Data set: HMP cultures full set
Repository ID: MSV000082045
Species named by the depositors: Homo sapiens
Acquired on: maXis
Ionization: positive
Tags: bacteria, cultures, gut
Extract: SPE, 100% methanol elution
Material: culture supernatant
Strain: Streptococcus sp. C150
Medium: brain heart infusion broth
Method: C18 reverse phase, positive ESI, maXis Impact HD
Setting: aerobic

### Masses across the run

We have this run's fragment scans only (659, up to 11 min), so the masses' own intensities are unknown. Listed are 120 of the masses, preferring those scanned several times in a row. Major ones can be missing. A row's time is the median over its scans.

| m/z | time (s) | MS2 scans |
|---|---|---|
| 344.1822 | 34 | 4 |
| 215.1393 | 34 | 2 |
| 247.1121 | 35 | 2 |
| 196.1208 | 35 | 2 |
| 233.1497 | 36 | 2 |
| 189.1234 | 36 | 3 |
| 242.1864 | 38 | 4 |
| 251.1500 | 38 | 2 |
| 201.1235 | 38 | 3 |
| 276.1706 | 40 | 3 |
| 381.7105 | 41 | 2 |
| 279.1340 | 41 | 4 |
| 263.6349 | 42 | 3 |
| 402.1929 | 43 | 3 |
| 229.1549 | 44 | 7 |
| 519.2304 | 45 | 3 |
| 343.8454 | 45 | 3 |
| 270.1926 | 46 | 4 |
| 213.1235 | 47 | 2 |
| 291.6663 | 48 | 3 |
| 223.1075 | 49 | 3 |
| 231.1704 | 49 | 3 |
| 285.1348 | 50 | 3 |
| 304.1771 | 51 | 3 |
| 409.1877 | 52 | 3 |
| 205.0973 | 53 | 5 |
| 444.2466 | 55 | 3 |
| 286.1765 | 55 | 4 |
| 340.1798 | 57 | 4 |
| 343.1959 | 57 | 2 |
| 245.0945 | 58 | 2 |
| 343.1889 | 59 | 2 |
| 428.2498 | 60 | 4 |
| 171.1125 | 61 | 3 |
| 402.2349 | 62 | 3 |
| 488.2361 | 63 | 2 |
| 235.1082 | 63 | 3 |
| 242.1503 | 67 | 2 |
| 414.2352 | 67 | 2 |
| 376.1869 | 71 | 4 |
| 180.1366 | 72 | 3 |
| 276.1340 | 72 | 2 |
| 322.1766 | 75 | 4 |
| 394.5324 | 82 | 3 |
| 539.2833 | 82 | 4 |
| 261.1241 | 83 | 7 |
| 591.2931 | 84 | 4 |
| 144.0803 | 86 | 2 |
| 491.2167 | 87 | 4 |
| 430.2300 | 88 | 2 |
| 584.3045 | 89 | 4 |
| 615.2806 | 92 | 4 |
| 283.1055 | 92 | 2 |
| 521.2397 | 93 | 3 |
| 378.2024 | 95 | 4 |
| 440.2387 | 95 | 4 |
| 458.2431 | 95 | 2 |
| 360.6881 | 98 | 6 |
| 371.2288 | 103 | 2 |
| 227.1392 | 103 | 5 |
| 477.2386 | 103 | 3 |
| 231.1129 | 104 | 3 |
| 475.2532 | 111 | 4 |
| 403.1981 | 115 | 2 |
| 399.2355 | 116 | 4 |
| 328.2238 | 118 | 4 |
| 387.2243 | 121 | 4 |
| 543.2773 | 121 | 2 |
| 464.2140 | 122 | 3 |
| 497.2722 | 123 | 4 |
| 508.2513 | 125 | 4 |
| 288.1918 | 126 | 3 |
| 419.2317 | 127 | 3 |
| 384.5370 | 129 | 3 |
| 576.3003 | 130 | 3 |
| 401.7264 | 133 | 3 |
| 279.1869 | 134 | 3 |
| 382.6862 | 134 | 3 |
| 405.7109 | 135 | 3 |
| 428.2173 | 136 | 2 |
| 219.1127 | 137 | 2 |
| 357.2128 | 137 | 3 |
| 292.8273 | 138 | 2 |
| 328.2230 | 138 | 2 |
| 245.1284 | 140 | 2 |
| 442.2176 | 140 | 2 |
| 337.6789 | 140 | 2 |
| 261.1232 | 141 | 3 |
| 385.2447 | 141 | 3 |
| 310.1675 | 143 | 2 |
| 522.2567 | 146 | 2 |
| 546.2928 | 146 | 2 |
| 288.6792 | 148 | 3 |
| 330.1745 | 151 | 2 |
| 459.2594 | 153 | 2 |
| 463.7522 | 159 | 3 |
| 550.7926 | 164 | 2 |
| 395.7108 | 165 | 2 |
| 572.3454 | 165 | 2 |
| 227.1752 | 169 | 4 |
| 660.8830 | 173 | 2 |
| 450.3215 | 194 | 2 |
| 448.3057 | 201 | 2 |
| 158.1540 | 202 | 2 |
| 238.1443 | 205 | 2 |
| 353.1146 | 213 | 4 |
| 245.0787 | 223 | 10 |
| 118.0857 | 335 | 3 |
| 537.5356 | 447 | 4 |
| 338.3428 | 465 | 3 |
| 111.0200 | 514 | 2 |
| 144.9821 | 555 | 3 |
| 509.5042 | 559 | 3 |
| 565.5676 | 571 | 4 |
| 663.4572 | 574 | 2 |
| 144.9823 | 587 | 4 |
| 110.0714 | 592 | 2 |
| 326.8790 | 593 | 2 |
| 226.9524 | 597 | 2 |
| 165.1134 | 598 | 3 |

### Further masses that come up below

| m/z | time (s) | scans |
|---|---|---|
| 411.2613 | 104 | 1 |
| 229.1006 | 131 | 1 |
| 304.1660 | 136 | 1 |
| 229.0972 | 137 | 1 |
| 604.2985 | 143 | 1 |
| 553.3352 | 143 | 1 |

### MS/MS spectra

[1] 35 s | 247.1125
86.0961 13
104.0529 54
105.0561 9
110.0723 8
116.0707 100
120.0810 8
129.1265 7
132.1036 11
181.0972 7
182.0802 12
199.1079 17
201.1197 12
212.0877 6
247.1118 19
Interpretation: [M+H]+ of C10H18N2O3S; probably Methionylproline, CSCCC(N)C(=O)N1CCCC1C(=O)O or a near isomer. Confidence 0.71. Class: Carboxylic acids and derivatives.
Peaks:
  m/z 86.0961 C5H12N+
  m/z 104.0529 C4H10NS+
  m/z 116.0707 C5H10NO2+
  m/z 120.0810 C8H10N+
  m/z 129.1265 C8H17O+
  m/z 181.0972 C9H13N2O2+
  m/z 182.0802 C9H12NO3+
  m/z 199.1079 C9H15N2O3+ loss of CH4S
  m/z 247.1118 precursor

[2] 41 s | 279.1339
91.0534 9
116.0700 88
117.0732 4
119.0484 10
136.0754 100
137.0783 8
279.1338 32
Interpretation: [M+H]+ of tyrosyl-proline (C14H18N2O4); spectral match. NC(Cc1ccc(O)cc1)C(=O)N1CCCC1C(=O)O. Compound class: Organic acids and derivatives > Carboxylic acids and derivatives.
Peaks:
  m/z 91.0534 C7H7+ benzyl/tropylium
  m/z 116.0700 C5H10NO2+ (*N1CCCC1C(=O)O)
  m/z 119.0484 C8H7O+
  m/z 136.0754 C8H10NO+ tyrosine immonium
  m/z 279.1338 precursor

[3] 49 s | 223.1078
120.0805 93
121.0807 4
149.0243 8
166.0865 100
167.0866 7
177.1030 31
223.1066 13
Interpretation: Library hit: Glycyl-L-phenylalanine; C11H14N2O3; [M+H]+; c1cccc(CC(NC(=O)CN)C(=O)O)c1. Class: Carboxylic acids and derivatives.
Peaks:
  m/z 120.0805 C8H10N+ phenylalanine immonium
  m/z 166.0865 C9H12NO2+ (*NC(Cc1ccccc1)C(=O)O)
  m/z 177.1030 C10H13N2O+ loss of CH2O2
  m/z 223.1066 precursor

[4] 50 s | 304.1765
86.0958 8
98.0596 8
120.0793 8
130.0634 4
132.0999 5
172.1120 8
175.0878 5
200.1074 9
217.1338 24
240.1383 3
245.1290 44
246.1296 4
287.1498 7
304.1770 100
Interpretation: [M+H]+ of C15H21N5O2; probably N=C(N)NCCCC1NC(=O)C(Cc2ccccc2)NC1=O or a near isomer. Confidence 0.73. Class: Carboxylic acids and derivatives.
Peaks:
  m/z 86.0958 C5H12N+
  m/z 98.0596 C5H8NO+
  m/z 120.0793 C8H10N+
  m/z 172.1120 C12H14N+
  m/z 200.1074 C13H14NO+
  m/z 217.1338 C13H17N2O+ loss of C2H5N3O
  m/z 245.1290 C14H17N2O2+ loss of CH5N3
  m/z 287.1498 C15H19N4O2+ loss of NH3
  m/z 304.1770 precursor

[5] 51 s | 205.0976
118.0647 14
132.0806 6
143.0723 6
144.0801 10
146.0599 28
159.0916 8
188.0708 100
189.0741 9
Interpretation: Neutral formula C11H12N2O2 ([M+H]+); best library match Tryptophan, SMILES NC(Cc1c[nH]c2ccccc12)C(=O)O. Alternative with the same formula: O=C(O)CNCc1c[nH]c2ccccc12. Class: Organoheterocyclic compounds / Indoles and derivatives.
Peaks:
  m/z 118.0647 C8H8N+ loss of C3H5NO2
  m/z 132.0806 C9H10N+ loss of C2H3NO2
  m/z 144.0801 C10H10N+ loss of CH3NO2
  m/z 146.0599 C9H8NO+ loss of C2H5NO
  m/z 159.0916 C10H11N2+ loss of CH2O2
  m/z 188.0708 C11H10NO2+ loss of NH3

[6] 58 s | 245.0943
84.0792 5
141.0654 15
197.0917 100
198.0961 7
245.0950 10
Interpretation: [M+H]+ of C10H16N2O3S; a weak lead is CSCCC1NC(=O)C2CC(O)CN2C1=O or something close to it. Confidence 0.61. Class: Carboxylic acids and derivatives.
Peaks:
  m/z 141.0654 C6H9N2O2+
  m/z 197.0917 C9H13N2O3+ loss of CH4S
  m/z 245.0950 precursor

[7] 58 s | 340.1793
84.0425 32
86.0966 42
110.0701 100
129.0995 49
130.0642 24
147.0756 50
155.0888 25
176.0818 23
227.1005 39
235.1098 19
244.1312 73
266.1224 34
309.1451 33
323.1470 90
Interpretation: [M+H]+ of C18H21N5O2; a weak lead is Alogliptin, Cn1c(=O)cc(N2CCCC(N)C2)n(Cc2ccccc2C#N)c1=O or something close to it. This scan alone may not settle the call. Confidence 0.58.
Candidates for C18H21N5O2 [M+H]+, with the chance of each:
  Alogliptin, Cn1c(=O)cc(N2CCCC(N)C2)n(Cc2ccccc2C#N)c1=O (30%)
  none of these (70%)
Peaks:
  m/z 86.0966 C5H12N+
  m/z 110.0701 C5H8N3+
  m/z 130.0642 C9H8N+
  m/z 176.0818 C9H10N3O+
  m/z 323.1470 C18H19N4O2+ loss of NH3

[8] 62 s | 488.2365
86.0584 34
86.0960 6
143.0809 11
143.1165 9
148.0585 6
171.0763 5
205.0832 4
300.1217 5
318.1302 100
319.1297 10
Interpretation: [M+H]+ of C20H33N5O9; a weak lead is CC(C)CC(NC(=O)CN)C(=O)N1CC(O)CC1C(=O)NCC(=O)NC(CCC(=O)O)C(=O)O or something close to it. Confidence 0.51.
Candidates for C20H33N5O9 [M+H]+, with the chance of each:
  CC(C)CC(NC(=O)CN)C(=O)N1CC(O)CC1C(=O)NCC(=O)NC(CCC(=O)O)C(=O)O (41%)
  CCC(C)C(NC(=O)CN)C(=O)N1CC(O)CC1C(=O)NCC(=O)NC(CCC(=O)O)C(=O)O (in silico) (4%)
  none of these (55%)
Peaks:
  m/z 86.0960 C5H12N+
  m/z 143.0809 C6H11N2O2+
  m/z 171.0763 C7H11N2O3+
  m/z 300.1217 C17H18NO4+

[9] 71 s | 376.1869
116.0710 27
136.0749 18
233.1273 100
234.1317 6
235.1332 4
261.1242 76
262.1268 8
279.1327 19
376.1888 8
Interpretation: [M+H]+ of C19H25N3O5; probably Pro-Tyr-Pro, O=C(NC(Cc1ccc(O)cc1)C(=O)N1CCCC1C(=O)O)C1CCCN1 or a near isomer. Confidence 0.73.
Peaks:
  m/z 116.0710 C5H10NO2+
  m/z 136.0749 C8H10NO+
  m/z 233.1273 C13H17N2O2+
  m/z 261.1242 C14H17N2O3+
  m/z 279.1327 C14H19N2O4+ loss of C5H7NO
  m/z 376.1888 precursor

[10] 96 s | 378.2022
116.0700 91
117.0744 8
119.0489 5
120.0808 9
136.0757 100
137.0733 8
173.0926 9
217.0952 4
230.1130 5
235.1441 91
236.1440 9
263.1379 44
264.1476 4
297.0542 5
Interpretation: [M+H]+ of C19H27N3O5; a weak lead is Tyr-Val-Pro, CC(C)C(NC(=O)C(N)Cc1ccc(O)cc1)C(=O)N1CCCC1C(=O)O or something close to it. Confidence 0.68. Class: Carboxylic acids and derivatives.
Peaks:
  m/z 116.0700 C5H10NO2+
  m/z 119.0489 C8H7O+
  m/z 120.0808 C8H10N+
  m/z 136.0757 C8H10NO+
  m/z 173.0926 C7H13N2O3+
  m/z 217.0952 C12H13N2O2+
  m/z 230.1130 C9H16N3O4+
  m/z 235.1441 C13H19N2O2+
  m/z 236.1440 C17H18N+
  m/z 263.1379 C14H19N2O3+
  m/z 264.1476 C17H18N3+

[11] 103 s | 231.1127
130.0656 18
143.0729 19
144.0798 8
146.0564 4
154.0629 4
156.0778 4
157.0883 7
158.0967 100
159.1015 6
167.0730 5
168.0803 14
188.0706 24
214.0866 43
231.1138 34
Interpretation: Neutral formula C13H14N2O2 ([M+H]+); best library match Tetrahydroharman-3-carboxylic acid, SMILES CC1NC(C(=O)O)Cc2c1[nH]c1ccccc21. (Harmala alkaloids).
Peaks:
  m/z 130.0656 C9H8N+ indolylmethyl (quinolinium)
  m/z 143.0729 C10H9N+•
  m/z 144.0798 C10H10N+ loss of C3H5NO2
  m/z 158.0967 C11H12N+ loss of C2H3NO2
  m/z 168.0803 C12H10N+ loss of CH5NO2
  m/z 188.0706 C11H10NO2+ loss of C2H5N
  m/z 214.0866 C13H12NO2+ loss of NH3
  m/z 231.1138 precursor

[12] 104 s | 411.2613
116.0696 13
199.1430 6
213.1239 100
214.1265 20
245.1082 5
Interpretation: [M+H]+ of C20H34N4O5; probably CC(C)C(N)C(=O)NC(C(=O)N1CCCC1C(=O)N1CCCC1C(=O)O)C(C)C or a near isomer. Confidence 0.72. Class: Polypeptides.
Peaks:
  m/z 116.0696 C5H10NO2+
  m/z 199.1430 C10H19N2O2+
  m/z 213.1239 C10H17N2O3+

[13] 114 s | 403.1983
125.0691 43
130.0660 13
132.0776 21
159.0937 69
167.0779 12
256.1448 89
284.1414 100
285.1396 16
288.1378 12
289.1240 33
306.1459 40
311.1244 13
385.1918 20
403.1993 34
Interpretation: [M+H]+ of C20H26N4O5; a weak lead is CC(O)C(NC(=O)C(Cc1c[nH]c2ccccc12)NC(=O)C1CCCN1)C(=O)O or something close to it. Confidence 0.62. Class: Carboxylic acids and derivatives.
Peaks:
  m/z 130.0660 C9H8N+
  m/z 256.1448 C15H18N3O+
  m/z 284.1414 C18H20O3+•
  m/z 288.1378 C18H16N4+•
  m/z 403.1993 precursor

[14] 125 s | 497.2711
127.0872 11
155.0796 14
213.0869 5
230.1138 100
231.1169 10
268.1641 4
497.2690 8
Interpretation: [M+H]+ of C22H36N6O7; a weak lead is CCC(C)C(NC(=O)C1CCCN1C(=O)CN)C(=O)N1CCCC1C(=O)NC(CC(N)=O)C(=O)O or something close to it. Confidence 0.52. Class: Polypeptides.
Peaks:
  m/z 127.0872 C6H11N2O+
  m/z 155.0796 C5H9N5O+•
  m/z 230.1138 C9H16N3O4+
  m/z 268.1641 C13H22N3O3+
  m/z 497.2690 precursor

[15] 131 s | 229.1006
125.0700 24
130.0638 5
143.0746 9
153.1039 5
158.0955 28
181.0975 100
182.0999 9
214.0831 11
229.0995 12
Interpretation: [M+H]+ of C10H16N2O2S; a weak lead is cyclo(methionylpropyl), CSCCC1NC(=O)C2CCCN2C1=O or something close to it. Confidence 0.62. Class: Carboxylic acids and derivatives.
Peaks:
  m/z 125.0700 C6H9N2O+
  m/z 130.0638 C9H8N+
  m/z 181.0975 C9H13N2O2+ loss of CH4S
  m/z 229.0995 precursor

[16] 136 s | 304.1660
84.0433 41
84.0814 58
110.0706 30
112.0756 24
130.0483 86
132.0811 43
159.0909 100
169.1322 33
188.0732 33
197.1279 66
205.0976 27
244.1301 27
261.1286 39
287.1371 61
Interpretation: [M+H]+ of C16H21N3O3; a weak lead is Val-trp, CC(C)C(N)C(=O)NC(Cc1c[nH]c2ccccc12)C(=O)O or something close to it. Confidence 0.67.
Candidates for C16H21N3O3 [M+H]+, with the chance of each:
  Val-trp, CC(C)C(N)C(=O)NC(Cc1c[nH]c2ccccc12)C(=O)O (19%)
  tryptophylvaline, CC(C)C(NC(=O)C(N)Cc1c[nH]c2ccccc12)C(=O)O (17%)
  none of these (64%)
Peaks:
  m/z 84.0433 C4H6NO+
  m/z 84.0814 C5H10N+
  m/z 110.0706 C5H8N3+
  m/z 112.0756 C6H10NO+
  m/z 130.0483 C5H8NO3+
  m/z 132.0811 C9H10N+
  m/z 159.0909 C10H11N2+
  m/z 169.1322 C9H17N2O+
  m/z 197.1279 C10H17N2O2+
  m/z 205.0976 C11H13N2O2+ loss of C5H9NO
  m/z 287.1371 C16H19N2O3+ loss of NH3

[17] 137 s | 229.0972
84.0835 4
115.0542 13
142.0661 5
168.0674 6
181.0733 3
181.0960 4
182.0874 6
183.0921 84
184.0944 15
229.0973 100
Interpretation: [M+H]+ of C13H12N2O2; best candidate, uncertain: CC1=NC(C(=O)O)Cc2c1[nH]c1ccccc21. This scan alone may not settle the call. Confidence 0.56.
Candidates for C13H12N2O2 [M+H]+, with the chance of each:
  CC1=NC(C(=O)O)Cc2c1[nH]c1ccccc21 (56%)
  none of these (44%)
Peaks:
  m/z 115.0542 C9H7+
  m/z 183.0921 C12H11N2+ loss of CH2O2
  m/z 229.0973 precursor

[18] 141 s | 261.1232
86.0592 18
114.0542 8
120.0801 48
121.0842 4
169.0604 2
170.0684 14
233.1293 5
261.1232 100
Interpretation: Tentative: cyclo(Phe-4-Hyp) (C14H16N2O3, [M+H]+), O=C1NC(Cc2ccccc2)C(=O)N2CC(O)CC12, or a close isomer. Class: Organic acids and derivatives > Carboxylic acids and derivatives.
Peaks:
  m/z 114.0542 C5H8NO2+
  m/z 120.0801 C8H10N+
  m/z 170.0684 C7H10N2O3+•
  m/z 233.1293 C13H17N2O2+ loss of CO
  m/z 261.1232 precursor

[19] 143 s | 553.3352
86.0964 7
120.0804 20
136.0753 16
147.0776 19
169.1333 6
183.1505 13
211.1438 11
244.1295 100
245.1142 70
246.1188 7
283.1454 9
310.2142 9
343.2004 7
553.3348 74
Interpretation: [M+H]+ of C26H44N6O7; a weak lead is CC(C)CC(N)C(=O)N1CCCC1C(=O)NC(C(=O)N1CCCC1C(=O)NC(CCC(N)=O)C(=O)O)C(C)C or something close to it. Confidence 0.58.
Peaks:
  m/z 86.0964 C5H12N+
  m/z 120.0804 C8H10N+
  m/z 136.0753 C8H10NO+
  m/z 147.0776 C8H9N3+•
  m/z 169.1333 C9H17N2O+
  m/z 211.1438 C11H19N2O2+
  m/z 244.1295 C10H18N3O4+
  m/z 343.2004 C20H27N2O3+
  m/z 553.3348 precursor

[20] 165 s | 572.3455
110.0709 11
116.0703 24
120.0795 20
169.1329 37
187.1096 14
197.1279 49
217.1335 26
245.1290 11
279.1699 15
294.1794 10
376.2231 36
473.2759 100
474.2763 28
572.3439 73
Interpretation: [M+H]+ of C30H45N5O6; a weak lead is CC(C)CC(NC(=O)C(Cc1ccccc1)NC(=O)C1CCCN1C(=O)C1CCCN1C(=O)C(N)C(C)C)C(=O)O or something close to it. Confidence 0.54. Class: Polypeptides.
Peaks:
  m/z 110.0709 C5H8N3+
  m/z 116.0703 C5H10NO2+
  m/z 120.0795 C8H10N+
  m/z 169.1329 C9H17N2O+
  m/z 187.1096 C11H13N3+•
  m/z 197.1279 C10H17N2O2+
  m/z 217.1335 C13H17N2O+
  m/z 245.1290 C14H17N2O2+
  m/z 279.1699 C15H23N2O3+
  m/z 294.1794 C15H24N3O3+
  m/z 473.2759 C25H37N4O5+ loss of C5H9NO
  m/z 572.3439 precursor

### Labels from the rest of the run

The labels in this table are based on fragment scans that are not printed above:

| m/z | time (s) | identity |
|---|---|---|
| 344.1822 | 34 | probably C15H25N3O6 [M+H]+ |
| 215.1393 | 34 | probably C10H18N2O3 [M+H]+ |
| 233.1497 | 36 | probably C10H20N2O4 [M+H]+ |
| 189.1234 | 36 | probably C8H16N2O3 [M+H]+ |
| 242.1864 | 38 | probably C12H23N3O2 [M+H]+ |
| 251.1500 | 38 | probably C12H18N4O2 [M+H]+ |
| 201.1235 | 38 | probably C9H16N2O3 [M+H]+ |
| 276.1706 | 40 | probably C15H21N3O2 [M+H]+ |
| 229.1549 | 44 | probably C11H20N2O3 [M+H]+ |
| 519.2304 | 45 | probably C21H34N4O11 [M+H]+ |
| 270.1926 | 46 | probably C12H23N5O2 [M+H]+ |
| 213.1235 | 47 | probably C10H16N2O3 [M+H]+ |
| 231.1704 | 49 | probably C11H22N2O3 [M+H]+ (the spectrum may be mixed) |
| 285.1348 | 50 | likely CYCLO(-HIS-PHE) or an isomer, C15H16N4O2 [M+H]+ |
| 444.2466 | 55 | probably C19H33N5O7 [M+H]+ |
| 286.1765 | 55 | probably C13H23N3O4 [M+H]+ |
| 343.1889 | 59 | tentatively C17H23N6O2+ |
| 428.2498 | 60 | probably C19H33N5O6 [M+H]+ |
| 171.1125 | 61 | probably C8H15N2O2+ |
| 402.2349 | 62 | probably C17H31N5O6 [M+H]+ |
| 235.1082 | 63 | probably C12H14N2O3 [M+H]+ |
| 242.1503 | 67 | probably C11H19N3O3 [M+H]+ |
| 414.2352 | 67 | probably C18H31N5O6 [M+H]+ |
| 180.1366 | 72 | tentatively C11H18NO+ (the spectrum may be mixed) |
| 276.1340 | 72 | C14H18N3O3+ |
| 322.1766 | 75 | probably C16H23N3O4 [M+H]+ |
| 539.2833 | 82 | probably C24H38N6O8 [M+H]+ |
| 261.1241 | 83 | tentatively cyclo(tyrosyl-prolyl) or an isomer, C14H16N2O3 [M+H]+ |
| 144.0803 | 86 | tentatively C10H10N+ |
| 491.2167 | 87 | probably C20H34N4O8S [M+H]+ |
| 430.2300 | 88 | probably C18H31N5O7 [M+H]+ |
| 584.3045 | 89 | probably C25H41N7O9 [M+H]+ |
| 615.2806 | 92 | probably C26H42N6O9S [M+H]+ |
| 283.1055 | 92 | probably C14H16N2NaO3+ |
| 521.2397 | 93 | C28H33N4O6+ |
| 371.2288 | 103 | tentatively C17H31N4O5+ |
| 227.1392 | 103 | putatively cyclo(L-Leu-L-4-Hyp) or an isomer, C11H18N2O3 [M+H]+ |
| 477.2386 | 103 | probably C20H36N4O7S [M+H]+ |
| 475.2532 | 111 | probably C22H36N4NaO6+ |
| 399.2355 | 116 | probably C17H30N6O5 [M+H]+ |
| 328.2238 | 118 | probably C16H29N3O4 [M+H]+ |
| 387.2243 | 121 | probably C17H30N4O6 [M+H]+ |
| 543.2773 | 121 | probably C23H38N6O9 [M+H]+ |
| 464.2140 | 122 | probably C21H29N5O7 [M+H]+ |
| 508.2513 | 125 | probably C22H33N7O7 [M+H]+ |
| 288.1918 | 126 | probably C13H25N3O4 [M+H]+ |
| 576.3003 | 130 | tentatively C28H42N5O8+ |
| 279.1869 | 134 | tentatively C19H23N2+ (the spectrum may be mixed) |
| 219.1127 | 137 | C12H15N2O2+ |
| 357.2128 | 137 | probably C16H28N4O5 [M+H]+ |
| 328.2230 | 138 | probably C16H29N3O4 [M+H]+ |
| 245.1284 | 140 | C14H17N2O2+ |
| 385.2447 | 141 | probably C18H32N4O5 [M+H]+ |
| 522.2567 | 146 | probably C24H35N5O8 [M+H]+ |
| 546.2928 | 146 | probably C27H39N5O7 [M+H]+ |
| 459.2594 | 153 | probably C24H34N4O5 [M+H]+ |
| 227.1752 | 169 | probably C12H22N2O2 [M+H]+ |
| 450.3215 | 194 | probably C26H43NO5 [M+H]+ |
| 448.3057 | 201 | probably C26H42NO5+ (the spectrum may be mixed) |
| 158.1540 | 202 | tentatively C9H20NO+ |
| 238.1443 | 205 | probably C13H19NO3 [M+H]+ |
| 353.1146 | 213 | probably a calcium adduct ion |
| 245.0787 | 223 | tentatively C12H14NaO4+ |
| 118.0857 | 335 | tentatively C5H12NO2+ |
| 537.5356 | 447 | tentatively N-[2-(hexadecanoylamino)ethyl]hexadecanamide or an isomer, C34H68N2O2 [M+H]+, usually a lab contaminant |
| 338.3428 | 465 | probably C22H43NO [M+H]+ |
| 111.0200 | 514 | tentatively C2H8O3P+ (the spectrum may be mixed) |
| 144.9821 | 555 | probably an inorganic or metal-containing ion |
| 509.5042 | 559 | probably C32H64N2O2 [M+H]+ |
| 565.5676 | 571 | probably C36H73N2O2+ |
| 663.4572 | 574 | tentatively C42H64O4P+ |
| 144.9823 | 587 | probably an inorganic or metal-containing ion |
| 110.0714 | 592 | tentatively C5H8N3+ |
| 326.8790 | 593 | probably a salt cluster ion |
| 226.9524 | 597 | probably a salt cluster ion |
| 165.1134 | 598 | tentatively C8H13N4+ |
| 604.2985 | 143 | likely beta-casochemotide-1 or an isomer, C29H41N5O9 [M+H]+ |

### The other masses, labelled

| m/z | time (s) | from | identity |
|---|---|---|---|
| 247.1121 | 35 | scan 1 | likely Methionylproline or an isomer, C10H18N2O3S [M+H]+ |
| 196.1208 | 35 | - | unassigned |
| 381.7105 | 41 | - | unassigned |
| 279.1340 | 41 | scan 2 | putatively tyrosyl-proline, C14H18N2O4 [M+H]+ |
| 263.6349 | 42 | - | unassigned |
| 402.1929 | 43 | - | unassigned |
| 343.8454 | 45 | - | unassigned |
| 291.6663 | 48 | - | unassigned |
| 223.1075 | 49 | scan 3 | putatively Glycyl-L-phenylalanine, C11H14N2O3 [M+H]+ |
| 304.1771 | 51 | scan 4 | likely N=C(N)NCCCC1NC(=O)C(Cc2ccccc2)NC1=O or an isomer, C15H21N5O2 [M+H]+ |
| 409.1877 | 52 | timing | probably [2M+H]+ of the molecule that gives 205.0973 (putatively Tryptophan or an isomer) |
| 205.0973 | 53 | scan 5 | putatively Tryptophan or an isomer, C11H12N2O2 [M+H]+ |
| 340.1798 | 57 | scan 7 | tentatively Alogliptin or an isomer, C18H21N5O2 [M+H]+ |
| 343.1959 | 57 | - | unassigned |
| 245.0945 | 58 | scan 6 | tentatively CSCCC1NC(=O)C2CC(O)CN2C1=O or an isomer, C10H16N2O3S [M+H]+ |
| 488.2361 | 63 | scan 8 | tentatively CC(C)CC(NC(=O)CN)C(=O)N1CC(O)CC1C(=O)NCC(=O)NC(CCC(=O)O)C(=O)O or an isomer, C20H33N5O9 [M+H]+ |
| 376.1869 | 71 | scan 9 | likely Pro-Tyr-Pro or an isomer, C19H25N3O5 [M+H]+ |
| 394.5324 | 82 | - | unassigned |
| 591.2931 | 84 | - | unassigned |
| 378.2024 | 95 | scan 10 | tentatively Tyr-Val-Pro or an isomer, C19H27N3O5 [M+H]+ |
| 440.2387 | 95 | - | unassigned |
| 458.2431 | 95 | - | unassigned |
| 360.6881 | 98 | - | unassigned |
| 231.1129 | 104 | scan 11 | putatively Tetrahydroharman-3-carboxylic acid, C13H14N2O2 [M+H]+ |
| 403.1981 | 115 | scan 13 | tentatively CC(O)C(NC(=O)C(Cc1c[nH]c2ccccc12)NC(=O)C1CCCN1)C(=O)O or an isomer, C20H26N4O5 [M+H]+ |
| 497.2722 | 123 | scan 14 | tentatively CCC(C)C(NC(=O)C1CCCN1C(=O)CN)C(=O)N1CCCC1C(=O)NC(CC(N)=O)C(=O)O or an isomer, C22H36N6O7 [M+H]+ |
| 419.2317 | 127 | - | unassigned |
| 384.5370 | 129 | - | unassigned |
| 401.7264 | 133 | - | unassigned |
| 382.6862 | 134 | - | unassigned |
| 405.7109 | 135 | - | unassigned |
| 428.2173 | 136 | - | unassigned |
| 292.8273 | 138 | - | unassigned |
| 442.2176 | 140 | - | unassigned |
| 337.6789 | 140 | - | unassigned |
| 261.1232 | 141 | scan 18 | tentatively cyclo(Phe-4-Hyp) or an isomer, C14H16N2O3 [M+H]+ |
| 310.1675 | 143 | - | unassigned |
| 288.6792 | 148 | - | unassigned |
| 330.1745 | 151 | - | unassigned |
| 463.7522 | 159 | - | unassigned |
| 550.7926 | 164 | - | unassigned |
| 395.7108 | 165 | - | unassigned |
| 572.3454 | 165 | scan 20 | tentatively CC(C)CC(NC(=O)C(Cc1ccccc1)NC(=O)C1CCCN1C(=O)C1CCCN1C(=O)C(N)C(C)C)C(=O)O or an isomer, C30H45N5O6 [M+H]+ |
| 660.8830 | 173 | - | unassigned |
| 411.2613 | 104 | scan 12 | likely CC(C)C(N)C(=O)NC(C(=O)N1CCCC1C(=O)N1CCCC1C(=O)O)C(C)C or an isomer, C20H34N4O5 [M+H]+ |
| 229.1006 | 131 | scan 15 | tentatively cyclo(methionylpropyl) or an isomer, C10H16N2O2S [M+H]+ |
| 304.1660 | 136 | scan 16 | tentatively Val-trp or an isomer, C16H21N3O3 [M+H]+ |
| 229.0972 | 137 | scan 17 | tentatively CC1=NC(C(=O)O)Cc2c1[nH]c1ccccc21, C13H12N2O2 [M+H]+ |
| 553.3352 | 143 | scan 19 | tentatively CC(C)CC(N)C(=O)N1CCCC1C(=O)NC(C(=O)N1CCCC1C(=O)NC(CCC(N)=O)C(=O)O)C(C)C or an isomer, C26H44N6O7 [M+H]+ |

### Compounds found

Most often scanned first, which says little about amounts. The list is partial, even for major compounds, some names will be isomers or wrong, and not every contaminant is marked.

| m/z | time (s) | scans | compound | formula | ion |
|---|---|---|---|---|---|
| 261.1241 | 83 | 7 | tentatively cyclo(tyrosyl-prolyl) or an isomer | C14H16N2O3 | [M+H]+ |
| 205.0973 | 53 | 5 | putatively Tryptophan or an isomer | C11H12N2O2 | [M+H]+ |
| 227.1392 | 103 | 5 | putatively cyclo(L-Leu-L-4-Hyp) or an isomer | C11H18N2O3 | [M+H]+ |
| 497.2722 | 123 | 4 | tentatively CCC(C)C(NC(=O)C1CCCN1C(=O)CN)C(=O)N1CCCC1C(=O)NC(CC(N)=O)C(=O)O or an isomer | C22H36N6O7 | [M+H]+ |
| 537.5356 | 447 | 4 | tentatively N-[2-(hexadecanoylamino)ethyl]hexadecanamide or an isomer, usually a lab contaminant | C34H68N2O2 | [M+H]+ |
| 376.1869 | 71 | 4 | likely Pro-Tyr-Pro or an isomer | C19H25N3O5 | [M+H]+ |
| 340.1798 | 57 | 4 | tentatively Alogliptin or an isomer | C18H21N5O2 | [M+H]+ |
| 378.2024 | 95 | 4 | tentatively Tyr-Val-Pro or an isomer | C19H27N3O5 | [M+H]+ |
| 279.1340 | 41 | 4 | putatively tyrosyl-proline | C14H18N2O4 | [M+H]+ |
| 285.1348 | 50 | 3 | likely CYCLO(-HIS-PHE) or an isomer | C15H16N4O2 | [M+H]+ |
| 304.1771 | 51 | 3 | likely N=C(N)NCCCC1NC(=O)C(Cc2ccccc2)NC1=O or an isomer | C15H21N5O2 | [M+H]+ |
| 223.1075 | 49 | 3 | putatively Glycyl-L-phenylalanine | C11H14N2O3 | [M+H]+ |
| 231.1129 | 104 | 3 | putatively Tetrahydroharman-3-carboxylic acid | C13H14N2O2 | [M+H]+ |
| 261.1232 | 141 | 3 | tentatively cyclo(Phe-4-Hyp) or an isomer | C14H16N2O3 | [M+H]+ |
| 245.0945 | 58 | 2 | tentatively CSCCC1NC(=O)C2CC(O)CN2C1=O or an isomer | C10H16N2O3S | [M+H]+ |
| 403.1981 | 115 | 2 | tentatively CC(O)C(NC(=O)C(Cc1c[nH]c2ccccc12)NC(=O)C1CCCN1)C(=O)O or an isomer | C20H26N4O5 | [M+H]+ |
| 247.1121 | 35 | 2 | likely Methionylproline or an isomer | C10H18N2O3S | [M+H]+ |
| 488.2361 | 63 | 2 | tentatively CC(C)CC(NC(=O)CN)C(=O)N1CC(O)CC1C(=O)NCC(=O)NC(CCC(=O)O)C(=O)O or an isomer | C20H33N5O9 | [M+H]+ |
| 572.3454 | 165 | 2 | tentatively CC(C)CC(NC(=O)C(Cc1ccccc1)NC(=O)C1CCCN1C(=O)C1CCCN1C(=O)C(N)C(C)C)C(=O)O or an isomer | C30H45N5O6 | [M+H]+ |
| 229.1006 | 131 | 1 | tentatively cyclo(methionylpropyl) or an isomer | C10H16N2O2S | [M+H]+ |
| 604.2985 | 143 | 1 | likely beta-casochemotide-1 or an isomer | C29H41N5O9 | [M+H]+ |
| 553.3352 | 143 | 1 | tentatively CC(C)CC(N)C(=O)N1CCCC1C(=O)NC(C(=O)N1CCCC1C(=O)NC(CCC(N)=O)C(=O)O)C(C)C or an isomer | C26H44N6O7 | [M+H]+ |
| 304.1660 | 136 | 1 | tentatively Val-trp or an isomer | C16H21N3O3 | [M+H]+ |
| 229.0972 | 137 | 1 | tentatively CC1=NC(C(=O)O)Cc2c1[nH]c1ccccc21 | C13H12N2O2 | [M+H]+ |
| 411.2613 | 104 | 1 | likely CC(C)C(N)C(=O)NC(C(=O)N1CCCC1C(=O)N1CCCC1C(=O)O)C(C)C or an isomer | C20H34N4O5 | [M+H]+ |